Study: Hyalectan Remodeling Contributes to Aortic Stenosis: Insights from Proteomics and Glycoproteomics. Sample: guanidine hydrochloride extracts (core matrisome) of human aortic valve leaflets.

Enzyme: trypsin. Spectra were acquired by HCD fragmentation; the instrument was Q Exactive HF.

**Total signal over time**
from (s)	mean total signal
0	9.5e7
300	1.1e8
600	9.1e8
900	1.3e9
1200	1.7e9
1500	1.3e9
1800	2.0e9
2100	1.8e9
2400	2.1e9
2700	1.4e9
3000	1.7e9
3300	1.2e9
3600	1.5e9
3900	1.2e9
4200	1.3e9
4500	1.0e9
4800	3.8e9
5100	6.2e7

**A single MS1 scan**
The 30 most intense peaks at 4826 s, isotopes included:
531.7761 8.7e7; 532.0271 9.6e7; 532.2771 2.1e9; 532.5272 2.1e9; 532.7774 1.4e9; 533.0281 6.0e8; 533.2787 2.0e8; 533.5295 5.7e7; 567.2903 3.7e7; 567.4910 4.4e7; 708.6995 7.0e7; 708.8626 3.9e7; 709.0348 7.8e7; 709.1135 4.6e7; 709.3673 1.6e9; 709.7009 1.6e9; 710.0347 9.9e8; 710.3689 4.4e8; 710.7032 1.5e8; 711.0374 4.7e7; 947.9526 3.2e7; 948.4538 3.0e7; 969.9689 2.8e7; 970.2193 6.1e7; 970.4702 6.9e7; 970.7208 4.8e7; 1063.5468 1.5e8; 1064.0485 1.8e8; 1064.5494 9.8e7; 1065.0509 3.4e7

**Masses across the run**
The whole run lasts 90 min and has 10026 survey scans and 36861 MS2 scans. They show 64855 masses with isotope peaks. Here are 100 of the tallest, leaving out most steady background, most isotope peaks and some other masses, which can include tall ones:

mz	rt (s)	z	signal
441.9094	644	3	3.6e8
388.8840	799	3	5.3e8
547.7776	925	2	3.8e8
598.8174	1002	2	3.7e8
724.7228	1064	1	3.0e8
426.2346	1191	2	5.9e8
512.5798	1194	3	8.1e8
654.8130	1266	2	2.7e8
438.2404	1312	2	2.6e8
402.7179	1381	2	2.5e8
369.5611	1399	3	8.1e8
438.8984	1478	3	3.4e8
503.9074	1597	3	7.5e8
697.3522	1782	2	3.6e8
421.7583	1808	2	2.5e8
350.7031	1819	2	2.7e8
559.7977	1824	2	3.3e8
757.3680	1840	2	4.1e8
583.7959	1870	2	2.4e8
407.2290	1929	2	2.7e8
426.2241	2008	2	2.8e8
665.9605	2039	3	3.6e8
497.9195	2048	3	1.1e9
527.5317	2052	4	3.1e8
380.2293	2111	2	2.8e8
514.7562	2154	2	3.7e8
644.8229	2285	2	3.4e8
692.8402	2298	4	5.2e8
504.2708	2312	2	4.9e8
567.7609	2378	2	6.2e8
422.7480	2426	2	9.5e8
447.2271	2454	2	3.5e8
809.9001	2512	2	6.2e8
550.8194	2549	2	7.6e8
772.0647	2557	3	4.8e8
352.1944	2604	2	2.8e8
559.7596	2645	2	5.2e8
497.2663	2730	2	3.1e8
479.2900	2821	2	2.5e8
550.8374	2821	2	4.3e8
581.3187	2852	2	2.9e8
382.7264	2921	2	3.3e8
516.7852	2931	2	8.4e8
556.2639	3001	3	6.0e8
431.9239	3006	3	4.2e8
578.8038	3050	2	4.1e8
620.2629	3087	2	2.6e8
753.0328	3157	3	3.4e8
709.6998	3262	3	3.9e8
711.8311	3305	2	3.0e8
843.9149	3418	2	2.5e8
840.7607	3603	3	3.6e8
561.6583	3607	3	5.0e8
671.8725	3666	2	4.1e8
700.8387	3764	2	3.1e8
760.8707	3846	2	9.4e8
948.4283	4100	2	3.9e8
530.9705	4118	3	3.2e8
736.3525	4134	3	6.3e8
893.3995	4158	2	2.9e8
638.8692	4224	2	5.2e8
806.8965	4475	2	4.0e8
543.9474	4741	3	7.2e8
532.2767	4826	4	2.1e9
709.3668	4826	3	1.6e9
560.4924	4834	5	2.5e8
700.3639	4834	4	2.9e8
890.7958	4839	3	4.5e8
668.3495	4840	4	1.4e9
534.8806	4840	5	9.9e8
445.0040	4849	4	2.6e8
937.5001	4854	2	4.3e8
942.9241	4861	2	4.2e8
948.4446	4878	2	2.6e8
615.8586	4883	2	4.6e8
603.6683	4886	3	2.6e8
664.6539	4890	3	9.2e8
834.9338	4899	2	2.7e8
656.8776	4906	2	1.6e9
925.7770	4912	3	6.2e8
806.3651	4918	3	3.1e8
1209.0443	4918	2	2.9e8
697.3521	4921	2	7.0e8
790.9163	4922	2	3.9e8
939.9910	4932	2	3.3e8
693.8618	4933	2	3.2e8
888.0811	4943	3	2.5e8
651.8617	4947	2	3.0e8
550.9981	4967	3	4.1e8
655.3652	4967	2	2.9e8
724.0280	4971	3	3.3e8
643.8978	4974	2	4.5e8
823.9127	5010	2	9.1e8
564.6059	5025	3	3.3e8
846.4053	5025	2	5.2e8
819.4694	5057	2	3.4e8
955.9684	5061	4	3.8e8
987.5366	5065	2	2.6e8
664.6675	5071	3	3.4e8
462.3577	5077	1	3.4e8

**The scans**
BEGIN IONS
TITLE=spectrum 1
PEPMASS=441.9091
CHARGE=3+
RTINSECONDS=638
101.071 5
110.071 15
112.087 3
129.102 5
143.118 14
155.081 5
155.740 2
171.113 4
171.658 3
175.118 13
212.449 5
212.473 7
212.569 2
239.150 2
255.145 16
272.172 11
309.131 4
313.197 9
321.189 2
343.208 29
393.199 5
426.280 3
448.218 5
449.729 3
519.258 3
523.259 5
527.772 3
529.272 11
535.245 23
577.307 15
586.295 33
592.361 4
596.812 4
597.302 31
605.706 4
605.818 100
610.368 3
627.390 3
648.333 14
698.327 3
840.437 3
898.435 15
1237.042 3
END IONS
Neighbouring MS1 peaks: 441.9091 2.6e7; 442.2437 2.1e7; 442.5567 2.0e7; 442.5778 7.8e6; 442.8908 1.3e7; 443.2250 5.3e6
Identified fragments: y1 +R at 175.118; y2 +P at 272.172; y3 +A at 343.208; y5 +GE at 529.272; y6 +G at 586.295; y9 +PSQ at 898.435; y10(2+) +R at 527.772; y11(2+) +V at 577.307; y12(2+) +G at 605.818; b2 +LG at 171.113; b4 +VR at 426.280; b6 +PS at 610.368; y2-NH3 at 255.145; y10-NH3(2+) at 519.258; y12-H2O(2+) at 596.812; y12-NH3(2+) at 597.302; b6-H2O at 592.361; a2 at 143.118; int(GVR) at 313.197; imm(Q) at 101.071; imm(R-NH3) at 112.087
Candidate peptides: {"LGVRPSQGGEAPR": "near certain"}

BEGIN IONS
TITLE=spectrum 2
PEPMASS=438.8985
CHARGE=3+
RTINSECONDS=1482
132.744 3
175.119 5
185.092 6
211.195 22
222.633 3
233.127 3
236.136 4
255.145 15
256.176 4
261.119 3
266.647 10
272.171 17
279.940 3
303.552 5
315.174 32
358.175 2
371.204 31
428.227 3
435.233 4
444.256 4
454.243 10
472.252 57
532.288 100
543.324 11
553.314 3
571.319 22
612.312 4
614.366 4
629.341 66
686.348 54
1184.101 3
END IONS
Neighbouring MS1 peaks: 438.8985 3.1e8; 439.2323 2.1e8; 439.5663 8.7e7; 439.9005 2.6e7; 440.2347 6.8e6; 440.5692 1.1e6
Identified fragments: y1 +R at 175.119; y2 +P at 272.171; y3 +Y at 435.233; y4 +P at 532.288; y4(2+) at 266.647; y5 +P at 629.341; y5(2+) at 315.174; b2 +RV at 256.176; b3 +D at 371.204; b4 +T at 472.252; b5 +V at 571.319; b6 +D at 686.348; y2-NH3 at 255.145; y5-NH3 at 612.312; b4-H2O at 454.243; b5-H2O at 553.314; a4 at 444.256; a5 at 543.324; int(PPY) at 358.175
Candidate peptides: {"RVDTVDPPYPR": "near certain"}

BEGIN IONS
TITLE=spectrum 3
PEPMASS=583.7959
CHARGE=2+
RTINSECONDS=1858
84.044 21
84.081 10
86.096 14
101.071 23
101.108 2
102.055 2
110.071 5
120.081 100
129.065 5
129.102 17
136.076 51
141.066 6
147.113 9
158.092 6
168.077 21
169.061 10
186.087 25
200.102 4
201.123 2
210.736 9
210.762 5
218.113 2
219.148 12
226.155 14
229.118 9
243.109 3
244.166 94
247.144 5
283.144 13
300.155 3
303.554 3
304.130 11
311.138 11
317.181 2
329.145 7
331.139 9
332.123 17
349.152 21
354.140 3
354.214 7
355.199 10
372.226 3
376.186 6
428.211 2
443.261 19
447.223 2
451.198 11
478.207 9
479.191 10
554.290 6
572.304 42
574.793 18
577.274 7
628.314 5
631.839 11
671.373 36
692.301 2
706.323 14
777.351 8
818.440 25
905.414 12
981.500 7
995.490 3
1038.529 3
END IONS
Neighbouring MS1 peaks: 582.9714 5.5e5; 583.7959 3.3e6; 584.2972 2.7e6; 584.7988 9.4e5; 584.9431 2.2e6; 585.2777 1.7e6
Identified fragments: y1 +K at 147.113; y2 +P at 244.166; y3 +Q at 372.226; y4 +A at 443.261; y5 +E at 572.304; y6 +V at 671.373; y7 +F at 818.440; y8 +Y at 981.500; y9 +G at 1038.529; b2 +QG at 186.087; b3 +Y at 349.152; y1-H2O at 129.102; y2-H2O at 226.155; y3-H2O at 354.214; y3-NH3 at 355.199; y5-H2O at 554.290; b2-H2O at 168.077; b2-NH3 at 169.061; b3-H2O at 331.139; b3-NH3 at 332.123; b4-H2O at 478.207; b4-NH3 at 479.191; b5-H2O at 577.274; b6-H2O at 706.323; b7-H2O at 777.351; b8-H2O at 905.414; a1 at 101.071; a2 at 158.092; precursor-H2O(2+) at 574.793; int(AQ) at 200.102; int(VE-CO) at 201.123; int(FV-CO) at 219.148; int(VE) at 229.118; int(FV) at 247.144; int(YF-CO) at 283.144; int(VEA) at 300.155; int(YF) at 311.138; int(EAQ) at 329.145; int(FVE) at 376.186; int(VEAQ) at 428.211; int(FVEA) at 447.223; imm(E-H2O) at 84.044; imm(K-NH3) at 84.081; imm(K) at 101.108; imm(E) at 102.055; imm(F) at 120.081; imm(Y) at 136.076
Candidate peptides: {"QGYFVEAQPK": "near certain"}

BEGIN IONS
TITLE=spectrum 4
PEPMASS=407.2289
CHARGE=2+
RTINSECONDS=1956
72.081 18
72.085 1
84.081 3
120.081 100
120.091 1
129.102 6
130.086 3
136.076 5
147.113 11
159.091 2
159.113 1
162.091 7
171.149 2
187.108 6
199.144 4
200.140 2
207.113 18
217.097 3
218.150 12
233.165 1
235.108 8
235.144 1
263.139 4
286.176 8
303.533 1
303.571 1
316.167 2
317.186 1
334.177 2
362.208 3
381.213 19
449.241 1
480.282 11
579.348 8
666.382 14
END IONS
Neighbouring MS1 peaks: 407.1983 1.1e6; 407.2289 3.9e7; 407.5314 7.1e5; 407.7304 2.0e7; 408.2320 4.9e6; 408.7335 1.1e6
Identified fragments: y1 +K at 147.113; y2 +A at 218.150; y3 +Y at 381.213; y4 +V at 480.282; y5 +V at 579.348; y6 +S at 666.382; b2 +FS at 235.108; b3 +V at 334.177; y1-H2O at 129.102; y1-NH3 at 130.086; y2-H2O at 200.140; b2-H2O at 217.097; b3-H2O at 316.167; a2 at 207.113; int(SV-CO) at 159.113; int(VV-CO) at 171.149; int(SV) at 187.108; int(VV) at 199.144; int(VY-CO) at 235.144; int(VY) at 263.139; int(SVV) at 286.176; int(VVY) at 362.208; int(SVVY) at 449.241; imm(V) at 72.081; imm(K-NH3) at 84.081; imm(F) at 120.081; imm(Y) at 136.076
Candidate peptides: {"FSVVYAK": "near certain"}

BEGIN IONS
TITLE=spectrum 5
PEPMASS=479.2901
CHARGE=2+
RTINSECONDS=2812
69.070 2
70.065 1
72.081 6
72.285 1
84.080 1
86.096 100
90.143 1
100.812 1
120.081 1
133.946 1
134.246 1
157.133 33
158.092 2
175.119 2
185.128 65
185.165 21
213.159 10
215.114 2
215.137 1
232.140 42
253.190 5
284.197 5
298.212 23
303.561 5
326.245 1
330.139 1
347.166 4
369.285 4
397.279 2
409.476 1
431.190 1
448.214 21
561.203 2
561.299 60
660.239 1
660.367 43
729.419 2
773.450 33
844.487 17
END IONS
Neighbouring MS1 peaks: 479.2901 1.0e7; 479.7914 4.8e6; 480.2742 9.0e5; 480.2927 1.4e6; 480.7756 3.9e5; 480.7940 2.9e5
Identified fragments: y1 +R at 175.119; y2 +G at 232.140; y3 +D at 347.166; y4 +T at 448.214; y5 +I at 561.299; y6 +V at 660.367; y7 +L at 773.450; y8 +A at 844.487; b2 +IA at 185.128; b3 +L at 298.212; b4 +V at 397.279; y1-NH3 at 158.092; y2-NH3 at 215.114; y3-NH3 at 330.139; y4-NH3 at 431.190; a2 at 157.133; a4 at 369.285; int(LV-CO) at 185.165; int(LV) at 213.159; int(IT) at 215.137; int(ALV) at 284.197; int(LVI) at 326.245; imm(V) at 72.081; imm(L/I) at 86.096
Candidate peptides: {"IALVITDGR": "near certain"}

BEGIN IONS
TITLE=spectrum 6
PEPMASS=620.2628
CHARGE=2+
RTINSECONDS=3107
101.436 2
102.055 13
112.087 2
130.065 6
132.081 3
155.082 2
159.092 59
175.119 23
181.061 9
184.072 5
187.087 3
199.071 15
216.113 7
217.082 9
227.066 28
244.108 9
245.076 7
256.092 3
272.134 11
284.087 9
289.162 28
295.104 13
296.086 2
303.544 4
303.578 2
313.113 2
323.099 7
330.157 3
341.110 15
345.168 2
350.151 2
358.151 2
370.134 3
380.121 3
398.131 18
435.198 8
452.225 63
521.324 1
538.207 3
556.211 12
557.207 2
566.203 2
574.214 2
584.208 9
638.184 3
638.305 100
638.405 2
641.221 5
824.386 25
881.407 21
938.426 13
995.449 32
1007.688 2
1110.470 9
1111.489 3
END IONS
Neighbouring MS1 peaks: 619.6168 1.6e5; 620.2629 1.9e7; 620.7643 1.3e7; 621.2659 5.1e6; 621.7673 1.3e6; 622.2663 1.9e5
Identified fragments: y1 +R at 175.119; y2 +N at 289.162; y3 +Y at 452.225; y4 +W at 638.305; y5 +W at 824.386; y6 +G at 881.407; y7 +G at 938.426; y8 +G at 995.449; y9 +D at 1110.470; b2 +ED at 245.076; y2-NH3 at 272.134; y3-NH3 at 435.198; b2-H2O at 227.066; b3-H2O at 284.087; b4-H2O at 341.110; b5-H2O at 398.131; b6-H2O at 584.208; a1 at 102.055; a2 at 217.082; int(GW-CO) at 216.113; int(GW) at 244.108; int(WY) at 350.151; int(GGGW) at 358.151; imm(R-NH3) at 112.087; imm(W) at 159.092
Candidate peptides: {"EDGGGWWYNR": "near certain"}

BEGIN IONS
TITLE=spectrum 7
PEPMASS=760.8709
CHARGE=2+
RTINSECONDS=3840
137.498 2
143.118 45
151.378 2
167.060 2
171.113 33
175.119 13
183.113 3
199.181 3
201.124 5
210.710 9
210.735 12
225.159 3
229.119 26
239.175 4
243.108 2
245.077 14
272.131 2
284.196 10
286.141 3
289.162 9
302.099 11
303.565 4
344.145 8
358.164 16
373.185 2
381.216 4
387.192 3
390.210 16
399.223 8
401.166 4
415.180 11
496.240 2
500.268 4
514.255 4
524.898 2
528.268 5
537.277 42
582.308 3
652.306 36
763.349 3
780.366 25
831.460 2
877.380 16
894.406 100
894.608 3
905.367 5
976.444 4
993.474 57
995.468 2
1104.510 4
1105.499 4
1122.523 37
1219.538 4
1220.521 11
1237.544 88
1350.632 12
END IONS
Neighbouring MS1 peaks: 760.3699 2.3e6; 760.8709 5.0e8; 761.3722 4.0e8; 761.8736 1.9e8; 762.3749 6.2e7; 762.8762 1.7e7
Identified fragments: y1 +R at 175.119; y2 +N at 289.162; y3 +T at 390.210; y4 +F at 537.277; y5 +D at 652.306; y6 +Q at 780.366; y7 +N at 894.406; y8 +V at 993.474; y9 +E at 1122.523; y10 +D at 1237.544; y11 +I at 1350.632; b2 +GL at 171.113; b3 +I at 284.196; b4 +D at 399.223; b5 +E at 528.268; y3-NH3 at 373.185; y7-NH3 at 877.380; y8-NH3 at 976.444; y9-H2O at 1104.510; y9-NH3 at 1105.499; y10-H2O at 1219.538; y10-NH3 at 1220.521; b4-H2O at 381.216; a2 at 143.118; a5 at 500.268; int(ID-CO) at 201.124; int(ID) at 229.119; int(NQ) at 243.108; int(DE) at 245.077; int(DEV) at 344.145
Candidate peptides: {"GLIDEVNQDFTNR": "near certain"}

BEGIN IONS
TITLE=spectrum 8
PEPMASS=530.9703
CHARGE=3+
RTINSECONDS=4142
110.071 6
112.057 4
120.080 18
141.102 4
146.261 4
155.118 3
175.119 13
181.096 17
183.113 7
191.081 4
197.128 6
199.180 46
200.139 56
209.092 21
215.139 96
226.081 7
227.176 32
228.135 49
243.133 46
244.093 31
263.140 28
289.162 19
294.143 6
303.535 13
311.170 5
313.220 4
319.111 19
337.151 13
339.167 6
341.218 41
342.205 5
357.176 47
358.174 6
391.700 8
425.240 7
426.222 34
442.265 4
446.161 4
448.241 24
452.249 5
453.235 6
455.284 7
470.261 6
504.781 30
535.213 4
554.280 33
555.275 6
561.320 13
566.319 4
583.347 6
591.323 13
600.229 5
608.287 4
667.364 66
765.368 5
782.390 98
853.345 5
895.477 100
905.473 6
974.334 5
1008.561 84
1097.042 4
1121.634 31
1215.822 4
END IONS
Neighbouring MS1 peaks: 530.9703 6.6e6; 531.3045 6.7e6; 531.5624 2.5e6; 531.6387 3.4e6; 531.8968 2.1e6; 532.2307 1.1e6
Identified fragments: y1 +R at 175.119; y2 +N at 289.162; y3 +H at 426.222; y4 +Q at 554.280; y5 +L at 667.364; y6 +D at 782.390; y6(2+) at 391.700; y7 +L at 895.477; y7(2+) at 448.241; y8 +L at 1008.561; y8(2+) at 504.781; y9 +L at 1121.634; y9(2+) at 561.320; b2 +LE at 243.133; b3 +N at 357.176; b4 +L at 470.261; b5 +L at 583.347; y6-NH3 at 765.368; b3-H2O at 339.167; b4-H2O at 452.249; b4-NH3 at 453.235; b5-NH3 at 566.319; a2 at 215.139; a4 at 442.265; int(LL-CO) at 199.180; int(NL-CO) at 200.139; int(EN-H2O) at 226.081; int(LL) at 227.176; int(NL) at 228.135; int(EN) at 244.093; int(NLL) at 341.218; int(LLD) at 342.205; int(LLLD) at 455.284; imm(H) at 110.071
Candidate peptides: {"LENLLLLDLQHNR": "near certain"}

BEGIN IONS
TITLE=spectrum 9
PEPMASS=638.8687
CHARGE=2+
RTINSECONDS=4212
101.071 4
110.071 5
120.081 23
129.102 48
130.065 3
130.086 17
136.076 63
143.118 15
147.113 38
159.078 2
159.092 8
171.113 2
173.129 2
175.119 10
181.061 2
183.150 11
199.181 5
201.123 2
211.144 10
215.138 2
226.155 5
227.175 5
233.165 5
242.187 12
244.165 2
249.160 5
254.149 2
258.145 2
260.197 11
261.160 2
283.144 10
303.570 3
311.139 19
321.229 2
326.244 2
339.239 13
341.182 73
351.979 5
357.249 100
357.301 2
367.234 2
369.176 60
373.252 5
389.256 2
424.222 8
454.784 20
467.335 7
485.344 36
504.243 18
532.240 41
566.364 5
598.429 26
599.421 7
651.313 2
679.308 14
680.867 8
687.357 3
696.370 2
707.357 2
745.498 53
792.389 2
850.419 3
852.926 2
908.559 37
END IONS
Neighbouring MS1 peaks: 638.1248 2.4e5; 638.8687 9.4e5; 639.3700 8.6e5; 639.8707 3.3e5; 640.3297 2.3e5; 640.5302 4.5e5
Identified fragments: y1 +K at 147.113; y2 +L at 260.197; y3 +P at 357.249; y4 +K at 485.344; y5 +I at 598.429; y6 +F at 745.498; y6(2+) at 373.252; y7 +Y at 908.559; y7(2+) at 454.784; b4 at 369.176; b5 +Y at 532.240; b6 +F at 679.308; b7 +I at 792.389; y1-H2O at 129.102; y1-NH3 at 130.086; y2-H2O at 242.187; y3-H2O at 339.239; y4-H2O at 467.335; b2-H2O at 181.061; a4 at 341.182; a5 at 504.243; a6 at 651.313; int(GL-CO) at 143.118; int(GL) at 171.113; int(PL-CO) at 183.150; int(PL) at 211.144; int(KP) at 226.155; int(FI-CO) at 233.165; int(SGL) at 258.145; int(FI) at 261.160; int(YF-CO) at 283.144; int(YF) at 311.139; int(FIK) at 389.256; int(LYF) at 424.222; imm(Q) at 101.071; imm(F) at 120.081; imm(Y) at 136.076
Candidate peptides: {"[Gln->pyro-Glu]-QSGLYFIKPLK": "near certain"}

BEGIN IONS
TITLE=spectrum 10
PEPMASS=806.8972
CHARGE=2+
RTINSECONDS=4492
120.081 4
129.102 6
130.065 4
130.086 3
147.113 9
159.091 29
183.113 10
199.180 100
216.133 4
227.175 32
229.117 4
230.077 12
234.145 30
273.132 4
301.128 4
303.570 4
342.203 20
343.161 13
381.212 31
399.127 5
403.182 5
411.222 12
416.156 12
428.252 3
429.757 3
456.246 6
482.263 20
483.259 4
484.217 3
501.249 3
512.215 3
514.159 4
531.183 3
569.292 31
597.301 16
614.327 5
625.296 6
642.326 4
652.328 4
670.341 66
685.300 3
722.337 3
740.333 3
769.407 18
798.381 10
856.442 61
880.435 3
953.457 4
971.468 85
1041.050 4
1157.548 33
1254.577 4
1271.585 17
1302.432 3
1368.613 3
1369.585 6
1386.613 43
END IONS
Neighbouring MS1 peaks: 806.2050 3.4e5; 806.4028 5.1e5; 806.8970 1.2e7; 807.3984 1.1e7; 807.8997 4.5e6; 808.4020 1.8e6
Identified fragments: y1 +K at 147.113; y2 +S at 234.145; y3 +F at 381.212; y4 +T at 482.263; y5 +S at 569.292; y6 +T at 670.341; y7 +V at 769.407; y8 +S at 856.442; y9 +D at 971.468; y10 +W at 1157.548; y11 +N at 1271.585; y12 +D at 1386.613; b2 +LL at 227.175; b3 +D at 342.203; b4 +N at 456.246; b5 +W at 642.326; y1-H2O at 129.102; y1-NH3 at 130.086; y2-H2O at 216.133; y6-H2O at 652.328; y9-H2O at 953.457; y11-NH3 at 1254.577; y12-H2O at 1368.613; y12-NH3 at 1369.585; y12-NH3(2+) at 685.300; b5-NH3 at 625.296; b6-NH3 at 740.333; a2 at 199.180; a4 at 428.252; a5 at 614.327; precursor-NH3(2+) at 798.381; int(LD) at 229.117; int(DN) at 230.077; int(NW-CO) at 273.132; int(NW) at 301.128; int(LDN) at 343.161; int(DSVT) at 403.182; int(DNW) at 416.156; int(DNWD) at 531.183; imm(F) at 120.081; imm(W) at 159.091
Candidate peptides: {"LLDNWDSVTSTFSK": "near certain"}

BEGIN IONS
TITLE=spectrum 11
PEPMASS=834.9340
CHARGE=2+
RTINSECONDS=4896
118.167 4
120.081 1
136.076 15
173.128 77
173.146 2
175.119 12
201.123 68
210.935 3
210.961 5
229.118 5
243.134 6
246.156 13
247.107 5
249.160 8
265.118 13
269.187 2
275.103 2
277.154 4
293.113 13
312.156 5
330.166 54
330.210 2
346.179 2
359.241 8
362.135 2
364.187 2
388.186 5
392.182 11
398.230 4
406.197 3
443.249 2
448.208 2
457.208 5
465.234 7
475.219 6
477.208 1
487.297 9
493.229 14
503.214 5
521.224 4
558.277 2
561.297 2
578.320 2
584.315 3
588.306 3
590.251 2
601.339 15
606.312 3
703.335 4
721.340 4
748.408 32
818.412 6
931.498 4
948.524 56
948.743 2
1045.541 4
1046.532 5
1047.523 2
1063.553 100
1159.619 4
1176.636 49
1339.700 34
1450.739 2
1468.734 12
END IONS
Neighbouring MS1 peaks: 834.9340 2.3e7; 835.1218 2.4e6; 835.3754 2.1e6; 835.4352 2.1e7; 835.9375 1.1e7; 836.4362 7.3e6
Identified fragments: y1 +R at 175.119; y2 +A at 246.156; y3 +I at 359.241; y4 +Q at 487.297; y5 +N at 601.339; y6 +F at 748.408; y8 +LS at 948.524; y9 +D at 1063.553; y10 +L at 1176.636; y11 +Y at 1339.700; y12 +E at 1468.734; b2 +SL at 201.123; b3 +E at 330.166; b4 +Y at 493.229; b5 +L at 606.312; b6 +D at 721.340; y5-NH3 at 584.315; y7-NH3 at 818.412; y8-NH3 at 931.498; y9-H2O at 1045.541; y9-NH3 at 1046.532; y10-NH3 at 1159.619; y12-H2O at 1450.739; b3-H2O at 312.156; b4-H2O at 475.219; b5-H2O at 588.306; b6-H2O at 703.335; a2 at 173.128; a4 at 465.234; a5 at 578.320; int(LD) at 229.118; int(LE) at 243.134; int(YL-CO) at 249.160; int(EY-CO) at 265.118; int(EY-H2O) at 275.103; int(YL) at 277.154; int(EY) at 293.113; int(LEY-H2O) at 388.186; int(YLD) at 392.182; int(LEY) at 406.197; int(SFNQ) at 477.208; int(EYLD) at 521.224; imm(F) at 120.081; imm(Y) at 136.076
Candidate peptides: {"SLEYLDLSFNQIAR": "near certain"}

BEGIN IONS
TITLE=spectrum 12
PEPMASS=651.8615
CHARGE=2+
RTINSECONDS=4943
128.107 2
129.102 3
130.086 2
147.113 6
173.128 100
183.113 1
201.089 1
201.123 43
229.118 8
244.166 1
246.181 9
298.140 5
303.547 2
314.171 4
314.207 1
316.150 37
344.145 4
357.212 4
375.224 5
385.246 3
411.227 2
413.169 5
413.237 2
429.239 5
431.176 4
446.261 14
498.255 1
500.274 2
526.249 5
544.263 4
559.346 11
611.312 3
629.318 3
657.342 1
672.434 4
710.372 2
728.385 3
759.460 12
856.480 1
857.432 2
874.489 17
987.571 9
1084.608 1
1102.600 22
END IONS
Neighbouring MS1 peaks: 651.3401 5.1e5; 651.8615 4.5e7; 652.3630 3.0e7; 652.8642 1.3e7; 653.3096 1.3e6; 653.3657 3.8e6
Identified fragments: y1 +K at 147.113; y2 +V at 246.181; y3 +E at 375.224; y4 +A at 446.261; y5 +I at 559.346; y6 +I at 672.434; y7 +S at 759.460; y8 +D at 874.489; y9 +L at 987.571; y10 +D at 1102.600; b2 +SL at 201.123; b3 +D at 316.150; b5 +LD at 544.263; y1-H2O at 129.102; y1-NH3 at 130.086; y3-H2O at 357.212; y8-H2O at 856.480; b2-H2O at 183.113; b3-H2O at 298.140; b4-H2O at 411.227; b5-H2O at 526.249; a2 at 173.128; int(AE) at 201.089; int(LD) at 229.118; int(IAE) at 314.171; int(SII) at 314.207; int(DLD) at 344.145; int(SIIA) at 385.246; int(IAEV) at 413.237; int(DLDS) at 431.176
Candidate peptides: {"SLDLDSIIAEVK": "near certain"}

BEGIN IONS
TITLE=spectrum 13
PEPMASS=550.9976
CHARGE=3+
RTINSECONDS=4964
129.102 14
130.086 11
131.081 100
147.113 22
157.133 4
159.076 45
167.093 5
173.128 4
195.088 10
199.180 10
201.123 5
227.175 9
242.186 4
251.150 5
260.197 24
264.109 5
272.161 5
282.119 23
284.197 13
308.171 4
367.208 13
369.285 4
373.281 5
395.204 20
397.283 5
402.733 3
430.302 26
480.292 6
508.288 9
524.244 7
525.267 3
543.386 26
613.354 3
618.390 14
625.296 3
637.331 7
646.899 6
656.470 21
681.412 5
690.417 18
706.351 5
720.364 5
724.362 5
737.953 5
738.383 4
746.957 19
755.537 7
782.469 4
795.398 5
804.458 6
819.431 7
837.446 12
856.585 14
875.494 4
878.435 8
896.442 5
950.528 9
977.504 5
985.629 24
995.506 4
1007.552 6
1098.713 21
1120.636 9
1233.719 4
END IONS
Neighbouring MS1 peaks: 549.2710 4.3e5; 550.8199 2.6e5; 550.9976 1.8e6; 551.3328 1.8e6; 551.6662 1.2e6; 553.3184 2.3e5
Identified fragments: y1 +K at 147.113; y2 +L at 260.197; y3 +L at 373.281; y4 +G at 430.302; y5 +L at 543.386; y6 +I at 656.470; y7 +V at 755.537; y8 +T at 856.585; y9 +E at 985.629; y10 +L at 1098.713; y11(2+) +H at 618.390; y12(2+) +G at 646.899; y13(2+) +S at 690.417; y14(2+) +L at 746.957; y15(2+) +A at 782.469; b2 +SA at 159.076; b3 +L at 272.161; b8 at 795.398; b9 +T at 896.442; b10 +V at 995.506; y1-H2O at 129.102; y1-NH3 at 130.086; y2-H2O at 242.186; y13-H2O(2+) at 681.412; y14-H2O(2+) at 737.953; b9-H2O at 878.435; b10-H2O at 977.504; a2 at 131.081; int(GH-CO) at 167.093; int(LS-CO) at 173.128; int(GH) at 195.088; int(IL-CO) at 199.180; int(LS) at 201.123; int(IL) at 227.175; int(HL) at 251.150; int(SGH-H2O) at 264.109; int(SGH) at 282.119; int(ILG) at 284.197; int(GHL) at 308.171; int(LSGH) at 395.204; int(ILGL) at 397.283
Candidate peptides: {"SALSGHLETVILGLLK": "near certain"}

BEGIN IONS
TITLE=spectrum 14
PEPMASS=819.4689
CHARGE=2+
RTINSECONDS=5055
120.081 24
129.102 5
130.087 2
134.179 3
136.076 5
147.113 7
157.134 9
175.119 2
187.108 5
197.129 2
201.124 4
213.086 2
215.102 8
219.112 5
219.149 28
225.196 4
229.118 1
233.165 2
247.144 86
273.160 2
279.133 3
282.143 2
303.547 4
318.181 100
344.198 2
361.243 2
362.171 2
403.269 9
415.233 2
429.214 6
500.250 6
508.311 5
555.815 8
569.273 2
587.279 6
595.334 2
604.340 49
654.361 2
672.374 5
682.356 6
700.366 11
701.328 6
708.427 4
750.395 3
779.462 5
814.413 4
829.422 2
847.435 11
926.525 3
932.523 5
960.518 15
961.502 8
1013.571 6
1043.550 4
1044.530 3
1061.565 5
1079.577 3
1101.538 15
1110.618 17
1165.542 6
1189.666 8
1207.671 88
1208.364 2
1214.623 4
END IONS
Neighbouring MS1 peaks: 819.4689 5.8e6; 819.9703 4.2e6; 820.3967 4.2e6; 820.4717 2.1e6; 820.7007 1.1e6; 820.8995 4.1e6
Identified fragments: y1 +K at 147.113; y3 +LT at 361.243; y4 +F at 508.311; y6 +SI at 708.427; y7 +A at 779.462; y8 +F at 926.525; y9 +S at 1013.571; y10 +P at 1110.618; y10(2+) at 555.815; y11 +P at 1207.671; y11(2+) at 604.340; b2 +VF at 247.144; b3 +A at 318.181; y1-H2O at 129.102; y1-NH3 at 130.087; y11-H2O at 1189.666; y11-H2O(2+) at 595.334; a2 at 219.149; int(SI) at 201.124; int(FA) at 219.112; int(PPS) at 282.143; int(PPSF) at 429.214; int(PPSFA) at 500.250; int(PPSFAS) at 587.279; imm(F) at 120.081
Candidate peptides: {"VFAIPPSFASIFLTK": "near certain"}

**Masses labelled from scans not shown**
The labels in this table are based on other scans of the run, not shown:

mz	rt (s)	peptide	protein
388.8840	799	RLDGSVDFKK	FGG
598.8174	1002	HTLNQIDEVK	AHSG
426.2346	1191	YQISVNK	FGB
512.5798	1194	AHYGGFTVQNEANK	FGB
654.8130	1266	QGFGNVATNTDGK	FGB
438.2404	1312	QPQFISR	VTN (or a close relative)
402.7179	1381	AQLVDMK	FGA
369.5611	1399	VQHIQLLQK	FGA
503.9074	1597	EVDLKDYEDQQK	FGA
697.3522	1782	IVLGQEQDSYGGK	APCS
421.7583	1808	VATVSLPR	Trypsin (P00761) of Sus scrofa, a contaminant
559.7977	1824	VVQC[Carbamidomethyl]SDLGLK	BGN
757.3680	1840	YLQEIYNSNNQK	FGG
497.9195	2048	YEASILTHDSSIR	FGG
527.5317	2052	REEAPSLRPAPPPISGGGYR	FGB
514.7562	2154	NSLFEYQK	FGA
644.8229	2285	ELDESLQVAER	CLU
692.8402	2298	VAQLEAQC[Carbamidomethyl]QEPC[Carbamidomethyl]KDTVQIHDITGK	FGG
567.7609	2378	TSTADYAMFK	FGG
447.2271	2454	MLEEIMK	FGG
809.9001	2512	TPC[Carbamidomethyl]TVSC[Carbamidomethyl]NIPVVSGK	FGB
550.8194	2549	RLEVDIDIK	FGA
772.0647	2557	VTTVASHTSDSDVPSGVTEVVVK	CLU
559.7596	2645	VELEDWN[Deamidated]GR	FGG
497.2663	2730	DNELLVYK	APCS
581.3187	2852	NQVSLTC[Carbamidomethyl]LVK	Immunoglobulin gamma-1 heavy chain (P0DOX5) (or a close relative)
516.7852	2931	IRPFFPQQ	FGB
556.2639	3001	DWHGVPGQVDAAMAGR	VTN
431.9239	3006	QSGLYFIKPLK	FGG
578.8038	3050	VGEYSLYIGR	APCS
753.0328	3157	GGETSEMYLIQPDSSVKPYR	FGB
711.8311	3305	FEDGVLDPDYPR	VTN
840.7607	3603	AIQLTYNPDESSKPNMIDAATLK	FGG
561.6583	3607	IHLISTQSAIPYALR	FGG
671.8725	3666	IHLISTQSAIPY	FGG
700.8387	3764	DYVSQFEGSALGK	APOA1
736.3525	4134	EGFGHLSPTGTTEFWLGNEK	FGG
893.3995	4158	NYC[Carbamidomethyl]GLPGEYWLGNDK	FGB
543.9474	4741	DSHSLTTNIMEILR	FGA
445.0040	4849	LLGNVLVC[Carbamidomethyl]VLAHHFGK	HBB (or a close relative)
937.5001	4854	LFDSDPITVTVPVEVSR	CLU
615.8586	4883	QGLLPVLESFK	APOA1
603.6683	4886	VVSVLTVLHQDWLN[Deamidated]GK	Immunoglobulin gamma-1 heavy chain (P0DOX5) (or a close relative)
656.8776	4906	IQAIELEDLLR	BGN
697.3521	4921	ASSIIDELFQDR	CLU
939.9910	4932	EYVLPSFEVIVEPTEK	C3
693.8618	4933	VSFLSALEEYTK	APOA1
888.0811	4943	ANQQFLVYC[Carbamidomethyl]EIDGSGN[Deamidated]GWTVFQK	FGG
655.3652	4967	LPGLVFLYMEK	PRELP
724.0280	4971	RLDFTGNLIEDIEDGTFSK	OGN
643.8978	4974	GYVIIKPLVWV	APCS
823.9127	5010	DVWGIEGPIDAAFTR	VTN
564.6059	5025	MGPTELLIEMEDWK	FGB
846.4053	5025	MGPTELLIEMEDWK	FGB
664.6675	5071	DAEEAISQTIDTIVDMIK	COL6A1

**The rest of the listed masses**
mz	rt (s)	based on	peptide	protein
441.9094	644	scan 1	LGVRPSQGGEAPR	FN1
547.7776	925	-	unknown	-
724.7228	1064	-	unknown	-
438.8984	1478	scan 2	RVDTVDPPYPR	VTN
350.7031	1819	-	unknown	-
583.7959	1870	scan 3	QGYFVEAQPK	APCS
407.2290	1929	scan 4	FSVVYAK	AHSG
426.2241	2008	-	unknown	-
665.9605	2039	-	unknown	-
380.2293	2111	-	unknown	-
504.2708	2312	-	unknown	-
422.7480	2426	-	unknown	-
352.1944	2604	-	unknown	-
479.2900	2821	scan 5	IALVITDGR	COL6A1
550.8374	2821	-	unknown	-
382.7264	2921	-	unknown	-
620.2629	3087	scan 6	EDGGGWWYNR	FGB
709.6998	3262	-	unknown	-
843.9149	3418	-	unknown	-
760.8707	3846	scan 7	GLIDEVNQDFTNR	FGA
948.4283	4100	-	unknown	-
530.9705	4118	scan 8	LENLLLLDLQHNR	PRELP
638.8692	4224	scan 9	[Gln->pyro-Glu]-QSGLYFIKPLK	FGG
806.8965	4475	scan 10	LLDNWDSVTSTFSK	APOA1
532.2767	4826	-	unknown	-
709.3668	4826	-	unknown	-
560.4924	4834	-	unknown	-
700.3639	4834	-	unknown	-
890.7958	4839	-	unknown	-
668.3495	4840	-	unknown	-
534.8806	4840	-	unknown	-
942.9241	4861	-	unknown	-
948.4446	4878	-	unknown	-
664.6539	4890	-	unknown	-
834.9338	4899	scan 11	SLEYLDLSFNQIAR	LUM
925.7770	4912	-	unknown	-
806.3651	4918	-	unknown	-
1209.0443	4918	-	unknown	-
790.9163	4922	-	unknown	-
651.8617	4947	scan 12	SLDLDSIIAEVK	KRT1 (or a close relative), a contaminant
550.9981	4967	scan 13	SALSGHLETVILGLLK	ANXA2 (or a close relative)
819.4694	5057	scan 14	VFAIPPSFASIFLTK	IGHM (or a close relative)
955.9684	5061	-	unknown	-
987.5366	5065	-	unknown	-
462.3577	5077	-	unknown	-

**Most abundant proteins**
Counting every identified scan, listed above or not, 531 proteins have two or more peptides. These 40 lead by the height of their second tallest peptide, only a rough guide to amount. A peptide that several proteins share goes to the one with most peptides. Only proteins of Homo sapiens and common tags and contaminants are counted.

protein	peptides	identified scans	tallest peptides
Fibrinogen beta chain (FGB, P02675)	117	453	8.4e8 8.1e8 6.2e8
Fibrinogen alpha chain (FGA, P02671)	68	238	9.4e8 8.1e8 7.6e8
Fibrinogen gamma chain (FGG, P02679)	86	303	1.1e9 6.3e8 6.2e8
Vitronectin (VTN, P04004)	48	161	9.1e8 6.0e8 4.9e8
Clusterin (CLU, P10909)	49	134	7.0e8 4.8e8 4.3e8
Serum amyloid P-component (APCS, P02743)	16	51	4.5e8 4.1e8 3.6e8
Apolipoprotein A-I (APOA1, P02647)	68	167	4.6e8 4.0e8 3.2e8
Biglycan (BGN, P21810)	35	104	1.6e9 3.3e8 2.4e8
Prolargin (PRELP, P51888)	27	73	3.2e8 2.9e8 1.6e8
Alpha-2-HS-glycoprotein (AHSG, P02765)	28	70	3.7e8 2.7e8 1.7e8
Immunoglobulin gamma-1 heavy chain (P0DOX5)	48	86	2.9e8 2.6e8 2.0e8
Collagen alpha-1(VI) chain (COL6A1, P12109)	56	121	3.4e8 2.5e8 2.3e8
Complement C3 (C3, P01024)	212	526	3.3e8 2.4e8 1.7e8
Lumican (LUM, P51884)	23	64	2.7e8 2.2e8 2.1e8
Mimecan (OGN, P20774)	22	50	3.3e8 2.2e8 1.2e8
Albumin (ALB, P02768)	69	157	2.0e8 1.9e8 1.7e8
Apolipoprotein A-IV (APOA4, P06727)	44	95	1.9e8 1.9e8 1.3e8
Hemoglobin subunit beta (HBB, P68871)	20	57	2.6e8 1.9e8 1.7e8
Collagen alpha-3(VI) chain (COL6A3, P12111)	154	342	1.9e8 1.8e8 1.8e8
Fibronectin (FN1, P02751)	137	292	3.6e8 1.8e8 1.5e8
Histone H2B type 1-D (H2BC5, P58876) (or a close relative)	4	11	1.9e8 1.8e8 6.7e7
Collagen alpha-2(VI) chain (COL6A2, P12110)	39	86	1.8e8 1.7e8 1.0e8
Collagen alpha-1(I) chain (COL1A1, P02452)	33	60	1.7e8 1.5e8 7.3e7
Histone H4 (H4C1, P62805)	12	36	2.0e8 1.5e8 1.3e8
Complement component C9 (C9, P02748)	37	66	1.4e8 1.4e8 1.0e8
Matrix Gla protein (MGP, P08493)	8	32	1.7e8 1.4e8 6.9e7
Apolipoprotein E (APOE, P02649)	39	80	1.5e8 1.3e8 1.1e8
Immunoglobulin heavy constant mu (IGHM, P01871)	23	60	3.4e8 1.2e8 9.3e7
Actin, cytoplasmic 1 (ACTB, P60709)	26	72	1.2e8 1.1e8 1.1e8
Hemoglobin subunit alpha (HBA1, P69905)	18	46	2.4e8 1.1e8 9.0e7
Decorin (DCN, P07585)	19	48	1.2e8 1.0e8 6.2e7
Histone H2A type 2-A (H2AC18, Q6FI13) (or a close relative)	11	16	1.8e8 1.0e8 5.5e7
Keratin, type II cytoskeletal 1 (KRT1, P04264), a common contaminant	36	63	3.0e8 9.3e7 5.4e7
Inter-alpha-trypsin inhibitor heavy chain H4 (ITIH4, Q14624)	58	105	1.0e8 9.1e7 6.6e7
Transthyretin (TTR, P02766)	22	46	1.3e8 9.1e7 8.7e7
Trypsin (P00761, Sus scrofa), a common contaminant	5	17	2.5e8 9.0e7 6.6e7
Tenascin (TNC, P24821)	79	137	1.1e8 8.4e7 8.4e7
Keratin, type II cytoskeletal 2 epidermal (KRT2, P35908), a common contaminant	33	43	1.6e8 8.1e7 3.6e7
Immunoglobulin kappa light chain (P0DOX7) (or a close relative)	22	42	1.8e8 8.1e7 4.9e7
Collagen alpha-2(I) chain (COL1A2, P08123)	25	39	1.0e8 7.8e7 6.7e7